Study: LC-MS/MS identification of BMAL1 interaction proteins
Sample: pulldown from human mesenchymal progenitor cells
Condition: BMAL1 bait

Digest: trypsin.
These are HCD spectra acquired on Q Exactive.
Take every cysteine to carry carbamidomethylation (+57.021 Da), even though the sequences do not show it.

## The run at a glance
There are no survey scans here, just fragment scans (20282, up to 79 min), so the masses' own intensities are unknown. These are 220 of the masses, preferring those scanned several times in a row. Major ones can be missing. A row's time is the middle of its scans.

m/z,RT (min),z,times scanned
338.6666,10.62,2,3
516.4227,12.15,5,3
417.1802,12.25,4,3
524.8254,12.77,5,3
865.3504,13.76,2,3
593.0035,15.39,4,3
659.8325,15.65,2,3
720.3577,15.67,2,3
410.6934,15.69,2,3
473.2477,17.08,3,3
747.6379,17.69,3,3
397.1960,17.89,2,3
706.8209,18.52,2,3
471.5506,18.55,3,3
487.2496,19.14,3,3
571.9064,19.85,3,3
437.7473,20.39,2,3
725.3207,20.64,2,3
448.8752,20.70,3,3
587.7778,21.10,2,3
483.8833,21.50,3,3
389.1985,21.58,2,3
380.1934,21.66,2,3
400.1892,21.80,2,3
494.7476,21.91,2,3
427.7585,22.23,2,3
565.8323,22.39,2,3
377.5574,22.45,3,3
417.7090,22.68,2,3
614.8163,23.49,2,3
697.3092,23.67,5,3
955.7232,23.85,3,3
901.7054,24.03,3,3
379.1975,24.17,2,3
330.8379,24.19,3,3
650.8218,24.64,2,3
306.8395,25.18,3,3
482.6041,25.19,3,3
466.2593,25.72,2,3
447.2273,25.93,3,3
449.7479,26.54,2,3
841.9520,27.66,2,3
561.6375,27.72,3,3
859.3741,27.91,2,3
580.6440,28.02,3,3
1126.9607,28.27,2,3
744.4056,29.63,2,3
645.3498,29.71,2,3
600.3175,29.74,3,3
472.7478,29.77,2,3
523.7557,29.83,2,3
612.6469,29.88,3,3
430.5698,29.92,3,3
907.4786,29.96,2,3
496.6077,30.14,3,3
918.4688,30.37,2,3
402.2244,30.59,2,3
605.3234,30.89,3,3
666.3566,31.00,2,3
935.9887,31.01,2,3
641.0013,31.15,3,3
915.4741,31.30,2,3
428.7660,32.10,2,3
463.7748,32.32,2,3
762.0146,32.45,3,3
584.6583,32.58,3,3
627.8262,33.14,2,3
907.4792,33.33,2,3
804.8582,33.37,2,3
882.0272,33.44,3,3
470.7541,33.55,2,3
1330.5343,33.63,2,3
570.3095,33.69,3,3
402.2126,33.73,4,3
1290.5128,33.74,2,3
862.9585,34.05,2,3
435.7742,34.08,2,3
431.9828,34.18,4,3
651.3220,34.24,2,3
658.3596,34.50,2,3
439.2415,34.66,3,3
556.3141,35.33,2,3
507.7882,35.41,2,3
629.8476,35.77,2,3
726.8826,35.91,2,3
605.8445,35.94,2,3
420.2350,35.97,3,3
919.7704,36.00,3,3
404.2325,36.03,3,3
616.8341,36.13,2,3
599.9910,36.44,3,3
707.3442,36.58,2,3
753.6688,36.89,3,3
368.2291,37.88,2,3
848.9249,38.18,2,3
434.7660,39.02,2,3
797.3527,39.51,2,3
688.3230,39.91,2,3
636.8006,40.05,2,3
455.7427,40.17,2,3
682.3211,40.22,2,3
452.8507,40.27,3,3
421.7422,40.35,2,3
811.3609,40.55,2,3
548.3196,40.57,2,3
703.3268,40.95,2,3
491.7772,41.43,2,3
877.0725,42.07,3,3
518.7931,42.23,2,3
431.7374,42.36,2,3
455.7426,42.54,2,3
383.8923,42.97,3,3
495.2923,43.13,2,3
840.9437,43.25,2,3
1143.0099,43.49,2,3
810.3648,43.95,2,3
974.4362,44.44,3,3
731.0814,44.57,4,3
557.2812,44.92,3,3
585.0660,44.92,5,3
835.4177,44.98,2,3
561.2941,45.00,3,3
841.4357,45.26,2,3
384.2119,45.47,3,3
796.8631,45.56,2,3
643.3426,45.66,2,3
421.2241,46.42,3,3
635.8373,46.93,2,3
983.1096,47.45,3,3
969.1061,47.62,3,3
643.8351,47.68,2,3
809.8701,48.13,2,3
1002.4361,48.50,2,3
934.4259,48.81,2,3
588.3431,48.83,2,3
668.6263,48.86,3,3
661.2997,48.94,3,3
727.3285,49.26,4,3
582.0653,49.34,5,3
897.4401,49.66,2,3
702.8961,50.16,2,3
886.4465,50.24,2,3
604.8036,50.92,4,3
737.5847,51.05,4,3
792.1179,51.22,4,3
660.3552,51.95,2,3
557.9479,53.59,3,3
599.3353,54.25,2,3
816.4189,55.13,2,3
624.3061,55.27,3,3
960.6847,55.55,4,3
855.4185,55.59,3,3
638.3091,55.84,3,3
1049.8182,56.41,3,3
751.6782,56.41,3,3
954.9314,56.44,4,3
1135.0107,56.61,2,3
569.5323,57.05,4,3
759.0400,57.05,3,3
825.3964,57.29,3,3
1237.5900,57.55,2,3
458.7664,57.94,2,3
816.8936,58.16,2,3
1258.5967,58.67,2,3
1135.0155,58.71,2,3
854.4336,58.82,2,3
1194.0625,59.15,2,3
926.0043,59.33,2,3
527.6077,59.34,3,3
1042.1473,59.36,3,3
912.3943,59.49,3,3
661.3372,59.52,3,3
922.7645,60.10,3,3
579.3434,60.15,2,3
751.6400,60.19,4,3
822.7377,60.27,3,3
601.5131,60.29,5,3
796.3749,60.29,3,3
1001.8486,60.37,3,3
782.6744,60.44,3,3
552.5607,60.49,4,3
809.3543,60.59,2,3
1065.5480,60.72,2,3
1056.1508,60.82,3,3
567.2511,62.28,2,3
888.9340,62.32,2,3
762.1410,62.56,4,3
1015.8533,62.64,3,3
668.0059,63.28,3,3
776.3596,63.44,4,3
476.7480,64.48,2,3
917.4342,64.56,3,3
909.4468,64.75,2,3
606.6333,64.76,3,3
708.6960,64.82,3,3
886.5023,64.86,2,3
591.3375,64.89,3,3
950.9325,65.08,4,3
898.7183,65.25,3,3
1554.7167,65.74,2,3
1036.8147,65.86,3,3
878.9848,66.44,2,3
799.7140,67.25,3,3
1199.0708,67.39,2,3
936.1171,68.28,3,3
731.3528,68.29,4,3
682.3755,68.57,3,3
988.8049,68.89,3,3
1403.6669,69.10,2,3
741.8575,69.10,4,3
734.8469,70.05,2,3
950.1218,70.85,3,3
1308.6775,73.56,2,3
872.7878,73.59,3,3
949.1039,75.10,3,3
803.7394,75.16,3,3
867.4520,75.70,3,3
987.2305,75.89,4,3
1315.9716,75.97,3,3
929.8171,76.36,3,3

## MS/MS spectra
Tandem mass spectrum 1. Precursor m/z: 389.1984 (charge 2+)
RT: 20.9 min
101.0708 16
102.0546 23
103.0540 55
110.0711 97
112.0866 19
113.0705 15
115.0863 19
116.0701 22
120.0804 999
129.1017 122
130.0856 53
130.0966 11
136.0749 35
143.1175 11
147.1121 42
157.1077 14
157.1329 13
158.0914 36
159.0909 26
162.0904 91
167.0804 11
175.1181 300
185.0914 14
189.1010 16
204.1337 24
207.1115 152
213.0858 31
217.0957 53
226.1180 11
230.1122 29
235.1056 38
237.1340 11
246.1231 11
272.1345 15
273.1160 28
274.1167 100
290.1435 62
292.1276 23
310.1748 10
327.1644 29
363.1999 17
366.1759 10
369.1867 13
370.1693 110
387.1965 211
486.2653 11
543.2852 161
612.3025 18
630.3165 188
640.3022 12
Marked peaks:
y1: 175.1181
y2: 290.1435
y3: 387.1965
y4: 486.2653
y5: 543.2852
y6: 630.3165
b2: 235.1056
b3: 292.1276
y1-H2O: 157.1077
y1-NH3: 158.0914
y2-H2O: 272.1345
y2-NH3: 273.1160
y3-H2O: 369.1867
y3-NH3: 370.1693
y6-H2O: 612.3025
b2-H2O: 217.0957
b3-H2O: 274.1167
a2: 207.1115
int PD-CO: 185.0914
int PD: 213.0858
imm R-NH3: 112.0866
imm F: 120.0804
ID: FSGVPDR (0.99)

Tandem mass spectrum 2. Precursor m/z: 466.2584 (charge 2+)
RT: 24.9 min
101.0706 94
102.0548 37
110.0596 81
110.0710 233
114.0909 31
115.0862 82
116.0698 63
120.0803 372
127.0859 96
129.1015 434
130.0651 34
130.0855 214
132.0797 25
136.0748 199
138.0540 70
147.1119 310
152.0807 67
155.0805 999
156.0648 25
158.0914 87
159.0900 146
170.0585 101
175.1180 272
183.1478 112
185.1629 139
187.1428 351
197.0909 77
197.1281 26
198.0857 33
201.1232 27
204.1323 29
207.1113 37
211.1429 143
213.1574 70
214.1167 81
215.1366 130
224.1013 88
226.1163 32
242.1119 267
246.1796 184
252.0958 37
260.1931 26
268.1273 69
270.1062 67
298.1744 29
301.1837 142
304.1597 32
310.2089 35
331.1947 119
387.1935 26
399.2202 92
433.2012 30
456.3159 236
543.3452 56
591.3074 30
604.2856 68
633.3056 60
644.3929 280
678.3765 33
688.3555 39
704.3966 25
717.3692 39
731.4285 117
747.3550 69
Marked peaks:
y1: 147.1119
y2: 204.1323
y3: 301.1837
y6: 604.2856
y7: 717.3692
b2: 215.1366
y1-H2O: 129.1015
y1-NH3: 130.0855
b2-H2O: 197.1281
b3-H2O: 310.2089
a2: 187.1428
imm E: 102.0548
ID: TLLSESPGK (0.98)

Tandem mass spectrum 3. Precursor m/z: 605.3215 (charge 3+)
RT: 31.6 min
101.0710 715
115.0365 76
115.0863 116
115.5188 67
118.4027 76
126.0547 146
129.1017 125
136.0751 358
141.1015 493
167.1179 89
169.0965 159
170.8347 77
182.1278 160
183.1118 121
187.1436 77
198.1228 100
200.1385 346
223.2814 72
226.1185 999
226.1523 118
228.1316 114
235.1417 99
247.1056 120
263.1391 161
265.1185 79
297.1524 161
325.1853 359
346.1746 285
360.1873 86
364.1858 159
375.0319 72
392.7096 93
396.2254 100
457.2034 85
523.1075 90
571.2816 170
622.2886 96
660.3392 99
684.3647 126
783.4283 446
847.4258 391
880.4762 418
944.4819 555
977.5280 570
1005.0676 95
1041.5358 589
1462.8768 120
Marked peaks:
y5: 622.2886
y7: 847.4258
y8: 944.4819
y9: 1041.5358
b2: 169.0965
b3: 297.1524
b4: 396.2254
b6: 660.3392
y1-H2O: 129.1017
y2-H2O: 200.1385
y7-CH4SO: 783.4283
a2: 141.1015
int PQV: 325.1853
int VYT-H2O: 346.1746
int VYT: 364.1858
imm Q: 101.0710
imm Y: 136.0751
ID: APQVYTIPPPKEQM[Oxidation]AK (0.99)

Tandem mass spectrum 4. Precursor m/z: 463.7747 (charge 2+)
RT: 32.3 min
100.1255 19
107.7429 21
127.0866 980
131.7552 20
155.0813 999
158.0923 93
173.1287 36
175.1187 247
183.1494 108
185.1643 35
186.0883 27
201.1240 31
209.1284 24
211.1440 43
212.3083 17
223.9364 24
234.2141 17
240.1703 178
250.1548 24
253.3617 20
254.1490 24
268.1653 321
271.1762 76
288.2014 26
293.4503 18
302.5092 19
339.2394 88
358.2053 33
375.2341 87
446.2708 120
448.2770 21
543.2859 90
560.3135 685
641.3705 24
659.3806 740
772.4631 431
Marked peaks:
y1: 175.1187
y2: 288.2014
y3: 375.2341
y4: 446.2708
y5: 560.3135
y6: 659.3806
y7: 772.4631
b2: 155.0813
b3: 268.1653
y1-NH3: 158.0923
y2-NH3: 271.1762
y3-NH3: 358.2053
y5-NH3: 543.2859
y6-H2O: 641.3705
b3-H2O: 250.1548
a2: 127.0866
a3: 240.1703
int SL-CO: 173.1287
int PL-CO: 183.1494
int NA: 186.0883
int SL: 201.1240
int PL: 211.1440
ID: GPLVNASLR (0.99)

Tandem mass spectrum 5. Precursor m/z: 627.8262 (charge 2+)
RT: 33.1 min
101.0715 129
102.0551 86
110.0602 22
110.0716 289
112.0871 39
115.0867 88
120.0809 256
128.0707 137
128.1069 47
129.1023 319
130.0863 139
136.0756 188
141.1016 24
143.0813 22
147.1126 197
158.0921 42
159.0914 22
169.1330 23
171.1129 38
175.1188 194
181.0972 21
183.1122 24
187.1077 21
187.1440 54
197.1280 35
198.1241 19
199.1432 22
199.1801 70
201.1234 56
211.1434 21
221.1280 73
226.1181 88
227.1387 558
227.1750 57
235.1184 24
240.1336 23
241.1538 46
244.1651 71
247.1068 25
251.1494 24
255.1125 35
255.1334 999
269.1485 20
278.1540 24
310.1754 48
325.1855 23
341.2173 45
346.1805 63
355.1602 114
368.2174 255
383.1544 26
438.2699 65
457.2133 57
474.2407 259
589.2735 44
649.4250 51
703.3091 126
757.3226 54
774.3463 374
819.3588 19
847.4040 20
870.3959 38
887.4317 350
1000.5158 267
Marked peaks:
y1: 175.1188
y3: 346.1805
y4: 474.2407
y5: 589.2735
y6: 703.3091
y7: 774.3463
y8: 887.4317
y9: 1000.5158
b2: 255.1334
b3: 368.2174
y1-NH3: 158.0921
y4-NH3: 457.2133
y7-NH3: 757.3226
a2: 227.1387
int II-CO: 199.1801
int II: 227.1750
imm Q: 101.0715
imm E: 102.0551
imm R-NH3: 112.0871
ID: [Delta:H(2)C(2)]-VEIIANDQGNR (0.75); or [Delta:H(2)C(2)]-VEILANDQGNR (0.10)
Leucine and isoleucine cannot be told apart here.

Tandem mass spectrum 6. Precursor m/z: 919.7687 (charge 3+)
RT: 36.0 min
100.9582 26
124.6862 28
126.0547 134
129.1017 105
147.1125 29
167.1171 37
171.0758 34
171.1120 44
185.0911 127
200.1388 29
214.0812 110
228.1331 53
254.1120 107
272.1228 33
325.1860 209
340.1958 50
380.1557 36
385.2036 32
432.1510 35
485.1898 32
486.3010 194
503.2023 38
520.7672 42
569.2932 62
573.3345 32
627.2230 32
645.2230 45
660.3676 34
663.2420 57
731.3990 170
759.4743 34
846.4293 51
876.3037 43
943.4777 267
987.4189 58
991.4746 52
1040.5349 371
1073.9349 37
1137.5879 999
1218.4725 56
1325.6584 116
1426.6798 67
Marked peaks:
y1: 147.1125
y5: 486.3010
y6: 573.3345
y7: 660.3676
y8: 731.3990
y9: 846.4293
y10: 943.4777
y11: 1040.5349
y11++: 520.7672
y12: 1137.5879
y12++: 569.2932
y14: 1325.6584
b6: 503.2023
b7: 663.2420
y1-H2O: 129.1017
b3-H2O: 214.0812
b6-H2O: 485.1898
b7-H2O: 645.2230
b10-H2O: 876.3037
int SP: 185.0911
int LN-CO: 200.1388
int LN: 228.1331
int SSP-H2O: 254.1120
int SSP: 272.1228
int PLN: 325.1860
int PGGK: 340.1958
int SSPL: 385.2036
int PSSC: 432.1510
ID: GSSPSSCGSSPLNITSTPPPDASSPGGKK (0.90)

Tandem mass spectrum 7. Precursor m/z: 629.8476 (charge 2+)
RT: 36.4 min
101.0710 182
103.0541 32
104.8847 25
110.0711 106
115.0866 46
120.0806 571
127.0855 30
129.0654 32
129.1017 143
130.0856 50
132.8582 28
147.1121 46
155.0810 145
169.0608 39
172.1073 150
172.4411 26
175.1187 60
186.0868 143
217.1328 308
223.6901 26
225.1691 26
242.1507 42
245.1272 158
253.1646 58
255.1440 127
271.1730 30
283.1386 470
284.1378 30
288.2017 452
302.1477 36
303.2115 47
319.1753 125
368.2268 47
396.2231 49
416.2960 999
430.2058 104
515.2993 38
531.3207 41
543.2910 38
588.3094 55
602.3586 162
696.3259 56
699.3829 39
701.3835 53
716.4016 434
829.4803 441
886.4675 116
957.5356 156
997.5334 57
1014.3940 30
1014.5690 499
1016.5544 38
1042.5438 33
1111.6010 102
Marked peaks:
y1: 147.1121
y2: 303.2115
y3: 416.2960
y4: 531.3207
y5: 602.3586
y6: 716.4016
y7: 829.4803
y8: 957.5356
y9: 1014.5690
b2: 245.1272
b3: 302.1477
b4: 430.2058
b5: 543.2910
y1-H2O: 129.1017
y1-NH3: 130.0856
y6-NH3: 699.3829
y9-NH3: 997.5334
b3-H2O: 284.1378
a2: 217.1328
int PG-CO: 127.0855
int PG: 155.0810
int GQ: 186.0868
int QL: 242.1507
int PGQ: 283.1386
int PGQL: 396.2231
imm Q: 101.0710
imm F: 120.0806
ID: FPGQLNADLRK (0.99)

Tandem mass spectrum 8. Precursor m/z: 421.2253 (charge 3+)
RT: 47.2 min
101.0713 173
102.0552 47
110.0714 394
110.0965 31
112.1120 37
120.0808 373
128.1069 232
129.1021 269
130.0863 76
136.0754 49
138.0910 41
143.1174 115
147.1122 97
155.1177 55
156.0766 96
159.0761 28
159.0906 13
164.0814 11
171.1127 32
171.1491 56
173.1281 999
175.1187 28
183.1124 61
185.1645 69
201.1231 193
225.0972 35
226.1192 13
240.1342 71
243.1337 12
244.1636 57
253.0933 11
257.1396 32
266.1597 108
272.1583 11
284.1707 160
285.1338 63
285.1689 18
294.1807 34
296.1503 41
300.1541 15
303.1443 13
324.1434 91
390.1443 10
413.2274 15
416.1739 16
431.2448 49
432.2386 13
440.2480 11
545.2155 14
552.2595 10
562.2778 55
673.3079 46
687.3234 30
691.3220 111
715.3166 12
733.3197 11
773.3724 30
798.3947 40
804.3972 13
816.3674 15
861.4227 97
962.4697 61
Marked peaks:
y1: 147.1122
y2: 284.1707
y3: 431.2448
y4: 562.2778
y5: 691.3220
y6: 804.3972
y7: 861.4227
y8: 962.4697
b2: 201.1231
y1-H2O: 129.1021
y1-NH3: 130.0863
y2-H2O: 266.1597
y3-H2O: 413.2274
y5-H2O: 673.3079
b2-H2O: 183.1124
b5-H2O: 440.2480
a2: 173.1281
int GI-CO: 143.1174
int TG: 159.0761
int GI: 171.1127
int IE: 243.1337
int FH-CO: 257.1396
int TGI: 272.1583
int FH: 285.1338
int GIE: 300.1541
int MFH: 416.1739
int EMFH: 545.2155
imm E: 102.0552
imm H: 110.0714
imm F: 120.0808
ID: TVVTGIEMFHK (0.99)

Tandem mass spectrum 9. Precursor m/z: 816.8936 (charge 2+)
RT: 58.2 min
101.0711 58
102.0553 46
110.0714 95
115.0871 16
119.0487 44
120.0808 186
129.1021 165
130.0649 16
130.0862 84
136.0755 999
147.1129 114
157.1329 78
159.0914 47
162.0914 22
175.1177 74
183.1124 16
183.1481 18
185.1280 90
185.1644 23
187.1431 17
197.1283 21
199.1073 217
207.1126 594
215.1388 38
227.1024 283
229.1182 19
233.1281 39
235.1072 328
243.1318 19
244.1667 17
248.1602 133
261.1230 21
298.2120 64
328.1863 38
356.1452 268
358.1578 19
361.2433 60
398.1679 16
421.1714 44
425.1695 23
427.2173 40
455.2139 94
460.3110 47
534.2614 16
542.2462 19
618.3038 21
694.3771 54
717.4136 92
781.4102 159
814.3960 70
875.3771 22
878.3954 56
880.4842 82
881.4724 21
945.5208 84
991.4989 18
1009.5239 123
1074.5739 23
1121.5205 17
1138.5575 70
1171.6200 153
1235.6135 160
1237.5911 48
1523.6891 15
Marked peaks:
y1: 147.1129
y2: 248.1602
y3: 361.2433
y4: 460.3110
y6: 694.3771
y7: 781.4102
y8: 880.4842
y9: 1009.5239
y10: 1138.5575
y11: 1235.6135
y11++: 618.3038
b2: 235.1072
b3: 398.1679
y1-H2O: 129.1021
y1-NH3: 130.0862
y7-CH4SO: 717.4136
y9-CH4SO: 945.5208
y9-H2O: 991.4989
y10-NH3: 1121.5205
y11-CH4SO: 1171.6200
a2: 207.1126
int LT-CO: 187.1431
int LT-H2O: 197.1283
int PE-CO: 199.1073
int LT: 215.1388
int PE: 227.1024
int EV: 229.1182
int YP-CO: 233.1281
int YP: 261.1230
int PEE: 356.1452
int EEV: 358.1578
int VSSM[Oxidation]: 421.1714
int PEEV: 455.2139
int PEEVS: 542.2462
imm E: 102.0553
imm F: 120.0808
imm Y: 136.0755
ID: SFYPEEVSSM[Oxidation]VLTK (0.99)

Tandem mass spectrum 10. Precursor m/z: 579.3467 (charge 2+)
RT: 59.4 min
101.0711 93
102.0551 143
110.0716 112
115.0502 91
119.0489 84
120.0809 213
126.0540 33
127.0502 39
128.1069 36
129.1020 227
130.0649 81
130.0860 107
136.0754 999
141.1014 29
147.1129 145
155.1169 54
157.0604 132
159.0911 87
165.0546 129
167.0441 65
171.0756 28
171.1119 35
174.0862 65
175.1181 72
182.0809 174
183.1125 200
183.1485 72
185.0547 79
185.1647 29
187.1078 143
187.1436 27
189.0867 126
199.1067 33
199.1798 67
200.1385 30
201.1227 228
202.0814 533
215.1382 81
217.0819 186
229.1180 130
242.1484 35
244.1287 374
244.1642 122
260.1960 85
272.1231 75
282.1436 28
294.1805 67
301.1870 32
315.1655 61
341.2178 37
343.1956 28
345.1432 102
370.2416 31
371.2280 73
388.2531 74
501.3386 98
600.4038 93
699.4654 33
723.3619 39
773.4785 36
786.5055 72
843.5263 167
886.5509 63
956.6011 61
Marked peaks:
y1: 147.1129
y2: 260.1960
y3: 388.2531
y4: 501.3386
y5: 600.4038
y6: 699.4654
y7: 786.5055
y8: 843.5263
y9: 956.6011
b2: 202.0814
b3: 315.1655
y1-H2O: 129.1020
y1-NH3: 130.0860
y3-H2O: 370.2416
y3-NH3: 371.2280
b2-NH3: 185.0547
a2: 174.0862
int GSV: 244.1287
int VLQ: 341.2178
int GSVV: 343.1956
imm Q: 101.0711
ID: SNLGSVVLQLK (0.99)

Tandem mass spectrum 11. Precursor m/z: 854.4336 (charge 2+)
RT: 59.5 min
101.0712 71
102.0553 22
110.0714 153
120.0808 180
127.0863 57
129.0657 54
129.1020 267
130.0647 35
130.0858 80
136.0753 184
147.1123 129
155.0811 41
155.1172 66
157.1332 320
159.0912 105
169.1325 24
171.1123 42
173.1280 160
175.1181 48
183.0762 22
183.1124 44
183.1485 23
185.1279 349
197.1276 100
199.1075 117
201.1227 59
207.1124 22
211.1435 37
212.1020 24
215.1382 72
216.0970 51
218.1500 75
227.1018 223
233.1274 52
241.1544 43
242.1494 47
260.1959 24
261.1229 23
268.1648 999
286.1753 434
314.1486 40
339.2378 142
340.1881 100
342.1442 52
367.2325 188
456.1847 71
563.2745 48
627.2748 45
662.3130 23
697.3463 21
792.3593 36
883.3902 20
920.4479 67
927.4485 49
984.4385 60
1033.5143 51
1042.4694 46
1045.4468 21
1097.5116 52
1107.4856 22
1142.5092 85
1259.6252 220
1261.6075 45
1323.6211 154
Marked peaks:
y1: 147.1123
y2: 218.1500
y5: 627.2748
y7: 883.3902
y8: 984.4385
y9: 1097.5116
y11: 1323.6211
y11++: 662.3130
b2: 185.1279
b3: 286.1753
y1-H2O: 129.1020
y1-NH3: 130.0858
y2-NH3: 201.1227
y8-CH4SO: 920.4479
y11-CH4SO: 1259.6252
b3-H2O: 268.1648
b4-H2O: 367.2325
a2: 157.1332
int VP-CO: 169.1325
int VP: 197.1276
int PE-CO: 199.1075
int LT: 215.1382
int PE: 227.1018
int PEL: 340.1881
int PELTQQ: 697.3463
imm Q: 101.0712
imm E: 102.0553
imm F: 120.0808
ID: ALTVPELTQQM[Oxidation]FDAK (0.98)

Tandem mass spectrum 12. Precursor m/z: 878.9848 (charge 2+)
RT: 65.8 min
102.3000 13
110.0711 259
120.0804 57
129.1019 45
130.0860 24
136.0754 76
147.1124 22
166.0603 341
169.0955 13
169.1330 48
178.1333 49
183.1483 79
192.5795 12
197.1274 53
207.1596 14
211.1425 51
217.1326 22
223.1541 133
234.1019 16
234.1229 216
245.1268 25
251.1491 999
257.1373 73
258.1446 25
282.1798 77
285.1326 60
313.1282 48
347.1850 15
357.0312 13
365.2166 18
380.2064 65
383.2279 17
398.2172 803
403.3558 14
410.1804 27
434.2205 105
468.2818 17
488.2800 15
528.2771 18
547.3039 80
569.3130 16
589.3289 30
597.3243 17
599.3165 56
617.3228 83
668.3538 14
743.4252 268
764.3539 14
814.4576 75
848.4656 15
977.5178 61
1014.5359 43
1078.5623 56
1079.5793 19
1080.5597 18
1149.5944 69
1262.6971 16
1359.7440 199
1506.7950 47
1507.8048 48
Marked peaks:
y1: 147.1124
y3: 347.1850
y4: 434.2205
y5: 547.3039
y7: 743.4252
y8: 814.4576
y9: 977.5178
y10: 1078.5623
y11: 1149.5944
y12: 1262.6971
y13: 1359.7440
y14: 1506.7950
b2: 251.1491
b3: 398.2172
b9: 1014.5359
y1-H2O: 129.1019
y1-NH3: 130.0860
y2-H2O: 258.1446
b3-H2O: 380.2064
a2: 223.1541
int AP: 169.0955
int PV-CO: 169.1330
int PL-CO: 183.1483
int PV: 197.1274
int PL: 211.1425
int FP-CO: 217.1326
int FP: 245.1268
int HF-CO: 257.1373
int PLA: 282.1798
int HF: 285.1326
int PLAT: 383.2279
int PVISA: 468.2818
int PVISAE: 597.3243
int PLATYA: 617.3228
imm H: 110.0711
imm F: 120.0804
imm Y: 136.0754
y14 13C: 1507.8048
ID: IHFPLATYAPVISAEK (0.99)

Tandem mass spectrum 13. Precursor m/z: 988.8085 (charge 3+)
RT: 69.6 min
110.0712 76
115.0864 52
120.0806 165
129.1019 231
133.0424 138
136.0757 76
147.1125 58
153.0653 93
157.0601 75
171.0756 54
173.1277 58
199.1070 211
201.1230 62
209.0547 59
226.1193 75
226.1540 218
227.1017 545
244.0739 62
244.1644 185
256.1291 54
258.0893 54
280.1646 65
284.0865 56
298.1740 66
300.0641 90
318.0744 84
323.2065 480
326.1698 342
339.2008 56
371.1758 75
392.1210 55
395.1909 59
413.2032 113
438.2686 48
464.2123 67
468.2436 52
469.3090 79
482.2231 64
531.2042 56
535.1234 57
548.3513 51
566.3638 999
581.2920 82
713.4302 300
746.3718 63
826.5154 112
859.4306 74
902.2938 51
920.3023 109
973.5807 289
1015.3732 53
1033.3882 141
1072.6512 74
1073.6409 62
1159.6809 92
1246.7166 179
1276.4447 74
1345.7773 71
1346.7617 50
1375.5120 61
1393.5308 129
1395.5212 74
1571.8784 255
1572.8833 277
Marked peaks:
y1: 147.1125
y2: 244.1644
y4: 469.3090
y5: 566.3638
y6: 713.4302
y7: 826.5154
y8: 973.5807
y9: 1072.6512
y10: 1159.6809
y11: 1246.7166
y12: 1345.7773
y14: 1571.8784
b2: 318.0744
b4: 535.1234
b7: 920.3023
b8: 1033.3882
b11: 1393.5308
y1-H2O: 129.1019
y2-H2O: 226.1540
b2-H2O: 300.0641
b7-H2O: 902.2938
b8-H2O: 1015.3732
b10-H2O: 1276.4447
b11-H2O: 1375.5120
int TV-CO: 173.1277
int PE-CO: 199.1070
int TV: 201.1230
int PE: 227.1017
int PC: 258.0893
int TVP-H2O: 280.1646
int TVP: 298.1740
int PPK: 323.2065
int VPE: 326.1698
int PCI: 371.1758
int PEVS: 413.2032
int PCIC: 531.2042
imm F: 120.0806
imm C(cam): 133.0424
y14 13C: 1572.8833
ID: [Acetyl]-DCGCKPCICTVPEVSSVFIFPPKPK (0.85)

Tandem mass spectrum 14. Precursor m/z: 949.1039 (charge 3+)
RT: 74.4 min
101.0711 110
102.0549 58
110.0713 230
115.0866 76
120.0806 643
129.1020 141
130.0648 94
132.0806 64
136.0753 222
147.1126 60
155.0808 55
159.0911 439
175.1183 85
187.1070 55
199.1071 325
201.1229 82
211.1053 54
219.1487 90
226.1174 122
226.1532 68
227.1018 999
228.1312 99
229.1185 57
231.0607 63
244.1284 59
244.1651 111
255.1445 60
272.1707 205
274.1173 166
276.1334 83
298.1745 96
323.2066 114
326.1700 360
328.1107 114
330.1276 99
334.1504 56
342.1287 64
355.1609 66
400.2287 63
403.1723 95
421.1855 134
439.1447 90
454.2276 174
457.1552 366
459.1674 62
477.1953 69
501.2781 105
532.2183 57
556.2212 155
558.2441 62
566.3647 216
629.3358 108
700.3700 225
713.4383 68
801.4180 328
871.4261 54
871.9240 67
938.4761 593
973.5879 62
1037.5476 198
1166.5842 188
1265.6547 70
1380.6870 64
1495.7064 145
Marked peaks:
y1: 175.1183
y2: 272.1707
y3: 400.2287
y4: 501.2781
y5: 629.3358
y6: 700.3700
y7: 801.4180
y8: 938.4761
y9: 1037.5476
y10: 1166.5842
y11: 1265.6547
y12: 1380.6870
y13: 1495.7064
y15++: 871.4261
b2: 231.0607
b3: 328.1107
b4: 457.1552
b5: 556.2212
y2-NH3: 255.1445
b4-H2O: 439.1447
int PE-CO: 199.1071
int EV-CO: 201.1229
int EV-H2O: 211.1053
int QP: 226.1174
int PE: 227.1018
int VQ: 228.1312
int EV: 229.1185
int SW: 274.1173
int QF: 276.1334
int PEV: 326.1700
int VDD: 330.1276
int DPE: 342.1287
int FSW-H2O: 403.1723
int FSW: 421.1855
int PEVQ: 454.2276
int DDVE: 459.1674
int FVDD: 477.1953
imm Q: 101.0711
imm E: 102.0549
imm H: 110.0713
imm F: 120.0806
imm W: 159.0911
y15++ 13C: 871.9240
ID: DDPEVQFSWFVDDVEVHTAQTQPR (0.99)

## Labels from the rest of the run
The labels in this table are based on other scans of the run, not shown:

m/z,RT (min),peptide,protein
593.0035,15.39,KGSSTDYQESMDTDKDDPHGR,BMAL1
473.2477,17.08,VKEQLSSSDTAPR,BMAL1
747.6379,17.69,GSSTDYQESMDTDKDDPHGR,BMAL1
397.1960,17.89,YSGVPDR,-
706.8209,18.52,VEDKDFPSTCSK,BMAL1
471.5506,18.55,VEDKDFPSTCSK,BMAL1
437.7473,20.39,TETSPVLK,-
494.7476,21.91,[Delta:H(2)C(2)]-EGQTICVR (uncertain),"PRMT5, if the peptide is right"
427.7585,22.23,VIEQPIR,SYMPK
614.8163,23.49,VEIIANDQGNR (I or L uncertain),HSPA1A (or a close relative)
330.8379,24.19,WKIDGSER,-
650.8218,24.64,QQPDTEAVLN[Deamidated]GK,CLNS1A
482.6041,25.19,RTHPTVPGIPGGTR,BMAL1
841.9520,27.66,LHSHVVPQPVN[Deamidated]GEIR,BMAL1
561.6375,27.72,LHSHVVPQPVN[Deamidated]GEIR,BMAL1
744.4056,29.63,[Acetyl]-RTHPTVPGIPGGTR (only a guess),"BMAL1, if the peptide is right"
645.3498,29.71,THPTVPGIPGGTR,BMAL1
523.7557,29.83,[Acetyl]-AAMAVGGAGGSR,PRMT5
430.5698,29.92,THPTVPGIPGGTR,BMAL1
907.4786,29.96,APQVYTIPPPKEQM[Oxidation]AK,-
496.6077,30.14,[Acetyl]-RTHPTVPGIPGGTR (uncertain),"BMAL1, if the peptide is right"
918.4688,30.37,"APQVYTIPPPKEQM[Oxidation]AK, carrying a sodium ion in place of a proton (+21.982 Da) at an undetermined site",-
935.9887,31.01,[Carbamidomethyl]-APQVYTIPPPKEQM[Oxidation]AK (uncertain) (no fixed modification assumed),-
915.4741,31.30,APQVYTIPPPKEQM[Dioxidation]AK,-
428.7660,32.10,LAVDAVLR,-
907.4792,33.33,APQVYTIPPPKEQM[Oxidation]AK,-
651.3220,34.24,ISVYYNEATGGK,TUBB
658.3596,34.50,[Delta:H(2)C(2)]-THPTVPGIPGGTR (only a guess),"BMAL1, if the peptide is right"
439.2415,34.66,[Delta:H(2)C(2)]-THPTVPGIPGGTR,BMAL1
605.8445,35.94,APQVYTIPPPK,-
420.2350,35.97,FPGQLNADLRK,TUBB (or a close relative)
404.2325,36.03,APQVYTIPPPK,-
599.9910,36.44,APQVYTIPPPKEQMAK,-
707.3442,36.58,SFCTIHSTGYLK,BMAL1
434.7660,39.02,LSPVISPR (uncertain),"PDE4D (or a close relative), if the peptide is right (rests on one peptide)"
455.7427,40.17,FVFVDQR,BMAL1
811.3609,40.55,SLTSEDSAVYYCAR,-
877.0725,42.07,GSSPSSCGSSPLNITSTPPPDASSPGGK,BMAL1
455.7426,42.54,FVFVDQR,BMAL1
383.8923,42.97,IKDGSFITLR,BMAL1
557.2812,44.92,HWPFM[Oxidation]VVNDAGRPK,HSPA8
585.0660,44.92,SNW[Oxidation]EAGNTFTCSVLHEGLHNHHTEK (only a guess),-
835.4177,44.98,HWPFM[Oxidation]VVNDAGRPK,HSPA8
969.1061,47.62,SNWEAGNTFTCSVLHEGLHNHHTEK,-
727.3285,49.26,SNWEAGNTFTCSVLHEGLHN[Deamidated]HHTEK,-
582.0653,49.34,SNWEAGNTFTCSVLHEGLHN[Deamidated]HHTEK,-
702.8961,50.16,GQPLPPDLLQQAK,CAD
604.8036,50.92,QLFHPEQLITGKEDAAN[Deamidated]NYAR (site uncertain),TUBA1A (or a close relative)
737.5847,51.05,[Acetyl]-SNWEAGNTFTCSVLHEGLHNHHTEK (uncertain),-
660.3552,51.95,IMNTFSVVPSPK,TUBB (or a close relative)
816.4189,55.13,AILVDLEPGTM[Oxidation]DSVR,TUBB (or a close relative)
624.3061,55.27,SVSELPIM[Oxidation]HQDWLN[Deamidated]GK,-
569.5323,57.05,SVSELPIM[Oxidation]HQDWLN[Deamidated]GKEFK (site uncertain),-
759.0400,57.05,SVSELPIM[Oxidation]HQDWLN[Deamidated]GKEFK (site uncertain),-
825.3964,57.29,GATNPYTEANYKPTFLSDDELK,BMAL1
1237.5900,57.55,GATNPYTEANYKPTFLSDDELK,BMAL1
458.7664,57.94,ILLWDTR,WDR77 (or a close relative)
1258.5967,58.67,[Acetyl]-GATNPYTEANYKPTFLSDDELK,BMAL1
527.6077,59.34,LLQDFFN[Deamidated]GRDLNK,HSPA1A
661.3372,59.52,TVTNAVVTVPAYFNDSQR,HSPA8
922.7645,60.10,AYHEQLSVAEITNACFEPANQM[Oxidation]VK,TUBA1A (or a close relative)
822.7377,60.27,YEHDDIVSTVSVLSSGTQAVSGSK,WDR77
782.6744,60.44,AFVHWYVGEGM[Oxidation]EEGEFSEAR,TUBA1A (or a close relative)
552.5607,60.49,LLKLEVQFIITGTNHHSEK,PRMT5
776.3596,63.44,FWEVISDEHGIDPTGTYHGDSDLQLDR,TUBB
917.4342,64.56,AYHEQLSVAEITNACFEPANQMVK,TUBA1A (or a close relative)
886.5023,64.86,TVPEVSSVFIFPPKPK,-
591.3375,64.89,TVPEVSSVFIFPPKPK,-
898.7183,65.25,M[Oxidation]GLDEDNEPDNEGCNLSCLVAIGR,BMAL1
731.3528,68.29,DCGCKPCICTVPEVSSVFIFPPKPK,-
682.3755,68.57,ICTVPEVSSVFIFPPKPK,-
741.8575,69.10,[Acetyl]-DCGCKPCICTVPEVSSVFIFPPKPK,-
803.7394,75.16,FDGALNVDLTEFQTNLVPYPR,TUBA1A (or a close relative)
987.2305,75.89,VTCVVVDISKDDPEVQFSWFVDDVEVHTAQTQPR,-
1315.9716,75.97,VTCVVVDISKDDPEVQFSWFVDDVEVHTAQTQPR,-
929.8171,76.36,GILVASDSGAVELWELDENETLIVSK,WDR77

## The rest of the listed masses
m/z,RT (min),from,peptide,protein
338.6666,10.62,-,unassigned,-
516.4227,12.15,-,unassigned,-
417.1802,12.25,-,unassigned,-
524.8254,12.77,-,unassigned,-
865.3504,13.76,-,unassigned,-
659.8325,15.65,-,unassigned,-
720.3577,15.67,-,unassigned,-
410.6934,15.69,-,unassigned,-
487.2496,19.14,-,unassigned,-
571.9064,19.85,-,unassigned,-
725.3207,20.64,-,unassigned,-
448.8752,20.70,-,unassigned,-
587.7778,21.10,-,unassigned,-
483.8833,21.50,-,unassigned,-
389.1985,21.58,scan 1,FSGVPDR,-
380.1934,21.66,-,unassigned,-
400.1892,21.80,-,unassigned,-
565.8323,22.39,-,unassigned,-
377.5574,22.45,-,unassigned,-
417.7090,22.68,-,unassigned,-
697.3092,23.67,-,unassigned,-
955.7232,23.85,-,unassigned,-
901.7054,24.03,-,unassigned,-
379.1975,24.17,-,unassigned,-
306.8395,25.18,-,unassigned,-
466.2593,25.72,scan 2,TLLSESPGK,DICER1
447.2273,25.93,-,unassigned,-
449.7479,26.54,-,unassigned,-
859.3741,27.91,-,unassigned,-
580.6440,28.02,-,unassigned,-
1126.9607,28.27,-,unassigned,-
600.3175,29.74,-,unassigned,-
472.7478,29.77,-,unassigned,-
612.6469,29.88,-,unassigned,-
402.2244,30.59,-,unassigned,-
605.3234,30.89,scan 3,APQVYTIPPPKEQM[Oxidation]AK,-
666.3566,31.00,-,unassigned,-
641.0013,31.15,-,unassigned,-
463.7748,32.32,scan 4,GPLVNASLR,PRMT5
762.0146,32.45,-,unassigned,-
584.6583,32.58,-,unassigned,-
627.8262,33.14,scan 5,[Delta:H(2)C(2)]-VEIIANDQGNR (I or L uncertain),HSPA1A (or a close relative)
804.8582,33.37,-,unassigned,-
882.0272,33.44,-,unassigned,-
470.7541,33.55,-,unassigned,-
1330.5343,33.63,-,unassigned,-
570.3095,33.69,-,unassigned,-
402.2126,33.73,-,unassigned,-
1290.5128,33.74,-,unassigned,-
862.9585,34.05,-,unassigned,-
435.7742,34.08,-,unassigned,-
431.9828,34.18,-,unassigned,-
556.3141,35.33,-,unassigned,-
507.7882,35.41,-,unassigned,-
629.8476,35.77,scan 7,FPGQLNADLRK,TUBB (or a close relative)
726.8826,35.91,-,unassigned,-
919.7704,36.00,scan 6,GSSPSSCGSSPLNITSTPPPDASSPGGKK,BMAL1
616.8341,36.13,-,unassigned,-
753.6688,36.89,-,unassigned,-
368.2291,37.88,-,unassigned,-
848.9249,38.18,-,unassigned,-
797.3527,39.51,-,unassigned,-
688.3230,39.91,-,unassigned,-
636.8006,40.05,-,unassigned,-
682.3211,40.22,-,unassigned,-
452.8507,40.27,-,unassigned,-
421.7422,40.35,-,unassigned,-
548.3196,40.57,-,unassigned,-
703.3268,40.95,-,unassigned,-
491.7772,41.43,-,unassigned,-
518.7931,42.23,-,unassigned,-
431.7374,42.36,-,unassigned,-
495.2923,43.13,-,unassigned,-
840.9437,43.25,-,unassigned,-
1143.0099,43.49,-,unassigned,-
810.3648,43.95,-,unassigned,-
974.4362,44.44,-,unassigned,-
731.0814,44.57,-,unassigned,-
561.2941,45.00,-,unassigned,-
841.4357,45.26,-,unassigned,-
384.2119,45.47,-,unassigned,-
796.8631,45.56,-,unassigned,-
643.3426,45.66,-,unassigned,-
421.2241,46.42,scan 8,TVVTGIEMFHK,TUFM
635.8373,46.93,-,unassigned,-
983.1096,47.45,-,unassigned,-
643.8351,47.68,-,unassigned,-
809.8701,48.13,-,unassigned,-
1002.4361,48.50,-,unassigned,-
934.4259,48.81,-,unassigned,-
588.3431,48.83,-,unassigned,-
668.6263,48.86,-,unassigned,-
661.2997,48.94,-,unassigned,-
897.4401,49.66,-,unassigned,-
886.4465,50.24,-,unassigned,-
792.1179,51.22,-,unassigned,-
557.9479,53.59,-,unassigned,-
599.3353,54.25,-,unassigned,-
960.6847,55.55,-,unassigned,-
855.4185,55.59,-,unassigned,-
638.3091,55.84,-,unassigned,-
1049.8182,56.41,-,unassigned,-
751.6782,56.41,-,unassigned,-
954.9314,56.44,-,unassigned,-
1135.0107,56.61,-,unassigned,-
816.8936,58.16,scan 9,SFYPEEVSSM[Oxidation]VLTK,HSPA8
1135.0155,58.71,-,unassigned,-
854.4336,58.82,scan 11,ALTVPELTQQM[Oxidation]FDAK,TUBB4B (or a close relative)
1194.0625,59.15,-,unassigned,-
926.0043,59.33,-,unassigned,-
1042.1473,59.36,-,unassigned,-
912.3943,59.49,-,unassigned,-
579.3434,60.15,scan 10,SNLGSVVLQLK,DHX15
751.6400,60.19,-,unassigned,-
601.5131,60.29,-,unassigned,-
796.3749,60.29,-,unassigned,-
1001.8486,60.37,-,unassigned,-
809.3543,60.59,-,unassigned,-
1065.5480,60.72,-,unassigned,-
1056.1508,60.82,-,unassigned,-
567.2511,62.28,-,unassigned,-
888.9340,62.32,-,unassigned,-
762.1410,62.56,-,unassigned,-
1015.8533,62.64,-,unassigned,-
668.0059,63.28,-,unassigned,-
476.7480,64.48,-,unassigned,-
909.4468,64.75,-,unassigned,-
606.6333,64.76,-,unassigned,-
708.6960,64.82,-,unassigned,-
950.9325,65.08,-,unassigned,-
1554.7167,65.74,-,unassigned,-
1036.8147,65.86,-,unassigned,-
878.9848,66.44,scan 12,IHFPLATYAPVISAEK,TUBA1A (or a close relative)
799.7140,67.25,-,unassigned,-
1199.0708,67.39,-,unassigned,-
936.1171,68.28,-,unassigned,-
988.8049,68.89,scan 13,[Acetyl]-DCGCKPCICTVPEVSSVFIFPPKPK,-
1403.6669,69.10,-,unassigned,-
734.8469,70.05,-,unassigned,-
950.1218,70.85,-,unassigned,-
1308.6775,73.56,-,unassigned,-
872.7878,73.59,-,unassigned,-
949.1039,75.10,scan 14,DDPEVQFSWFVDDVEVHTAQTQPR,-
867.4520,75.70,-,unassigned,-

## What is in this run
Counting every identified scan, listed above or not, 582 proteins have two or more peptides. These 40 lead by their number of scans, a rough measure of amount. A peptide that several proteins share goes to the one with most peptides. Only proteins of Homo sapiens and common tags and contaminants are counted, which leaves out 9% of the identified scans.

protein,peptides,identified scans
"Basic helix-loop-helix ARNT-like protein 1 (BMAL1, O00327)",108,600
"Tubulin beta chain (TUBB, P07437)",45,274
"Tubulin alpha-1A chain (TUBA1A, Q71U36) (or a close relative)",50,232
"Protein arginine N-methyltransferase 5 (PRMT5, O14744)",55,224
"Heat shock 70 kDa protein 1A (HSPA1A, P0DMV8)",53,212
"Heat shock cognate 71 kDa protein (HSPA8, P11142)",39,153
"Kinesin-like protein KIF11 (KIF11, P52732)",66,135
"Multifunctional protein CAD (CAD, P27708)",70,111
"Midasin (MDN1, Q9NU22)",93,109
"Gem-associated protein 4 (GEMIN4, P57678)",42,86
"DNA-dependent protein kinase catalytic subunit (PRKDC, P78527)",72,79
"Methylosome protein WDR77 (WDR77, Q9BQA1)",17,78
"Cytoplasmic dynein 1 heavy chain 1 (DYNC1H1, Q14204)",58,63
"Ubiquitin carboxyl-terminal hydrolase 9X (USP9X, Q93008)",49,59
"Gem-associated protein 5 (GEMIN5, Q8TEQ6)",39,56
"Probable ATP-dependent RNA helicase DDX20 (DDX20, Q9UHI6)",29,49
"Heat shock protein HSP 90-beta (HSP90AB1, P08238)",30,41
"Keratin, type II cytoskeletal 1 (KRT1, P04264), a common contaminant",29,41
"Stalled ribosome sensor GCN1 (GCN1, Q92616)",32,37
"X-ray repair cross-complementing protein 6 (XRCC6, P12956)",22,37
"Elongation factor Tu, mitochondrial (TUFM, P49411)",21,37
"Elongation factor 1-alpha 1 (EEF1A1, P68104) (or a close relative)",17,37
"Ras GTPase-activating-like protein IQGAP2 (IQGAP2, Q13576)",32,36
"Trifunctional enzyme subunit alpha, mitochondrial (HADHA, P40939)",26,36
"Actin, cytoplasmic 2 (ACTG1, P63261)",17,36
"Keratin, type II cytoskeletal 2 epidermal (KRT2, P35908), a common contaminant",30,34
"Trypsin (P00761, Sus scrofa), a common contaminant",7,34
"Stress-70 protein, mitochondrial (HSPA9, P38646)",24,33
"Structural maintenance of chromosomes protein 1A (SMC1A, Q14683)",30,32
"Keratin, type I cytoskeletal 10 (KRT10, P13645), a common contaminant",24,32
"Methylosome subunit pICln (CLNS1A, P54105)",9,31
"Vimentin (VIM, P08670)",23,30
"Protein transport protein Sec16A (SEC16A, O15027)",24,28
"Endoplasmic reticulum chaperone BiP (HSPA5, P11021)",23,28
"Heterogeneous nuclear ribonucleoprotein M (HNRNPM, P52272)",20,27
"X-ray repair cross-complementing protein 5 (XRCC5, P13010)",20,27
"ATP synthase F(1) complex subunit alpha, mitochondrial (ATP5F1A, P25705)",18,27
"Fatty acid synthase (FASN, P49327)",23,26
"Elongation factor 2 (EEF2, P13639)",20,25
"DnaJ homolog subfamily C member 7 (DNAJC7, Q99615)",18,25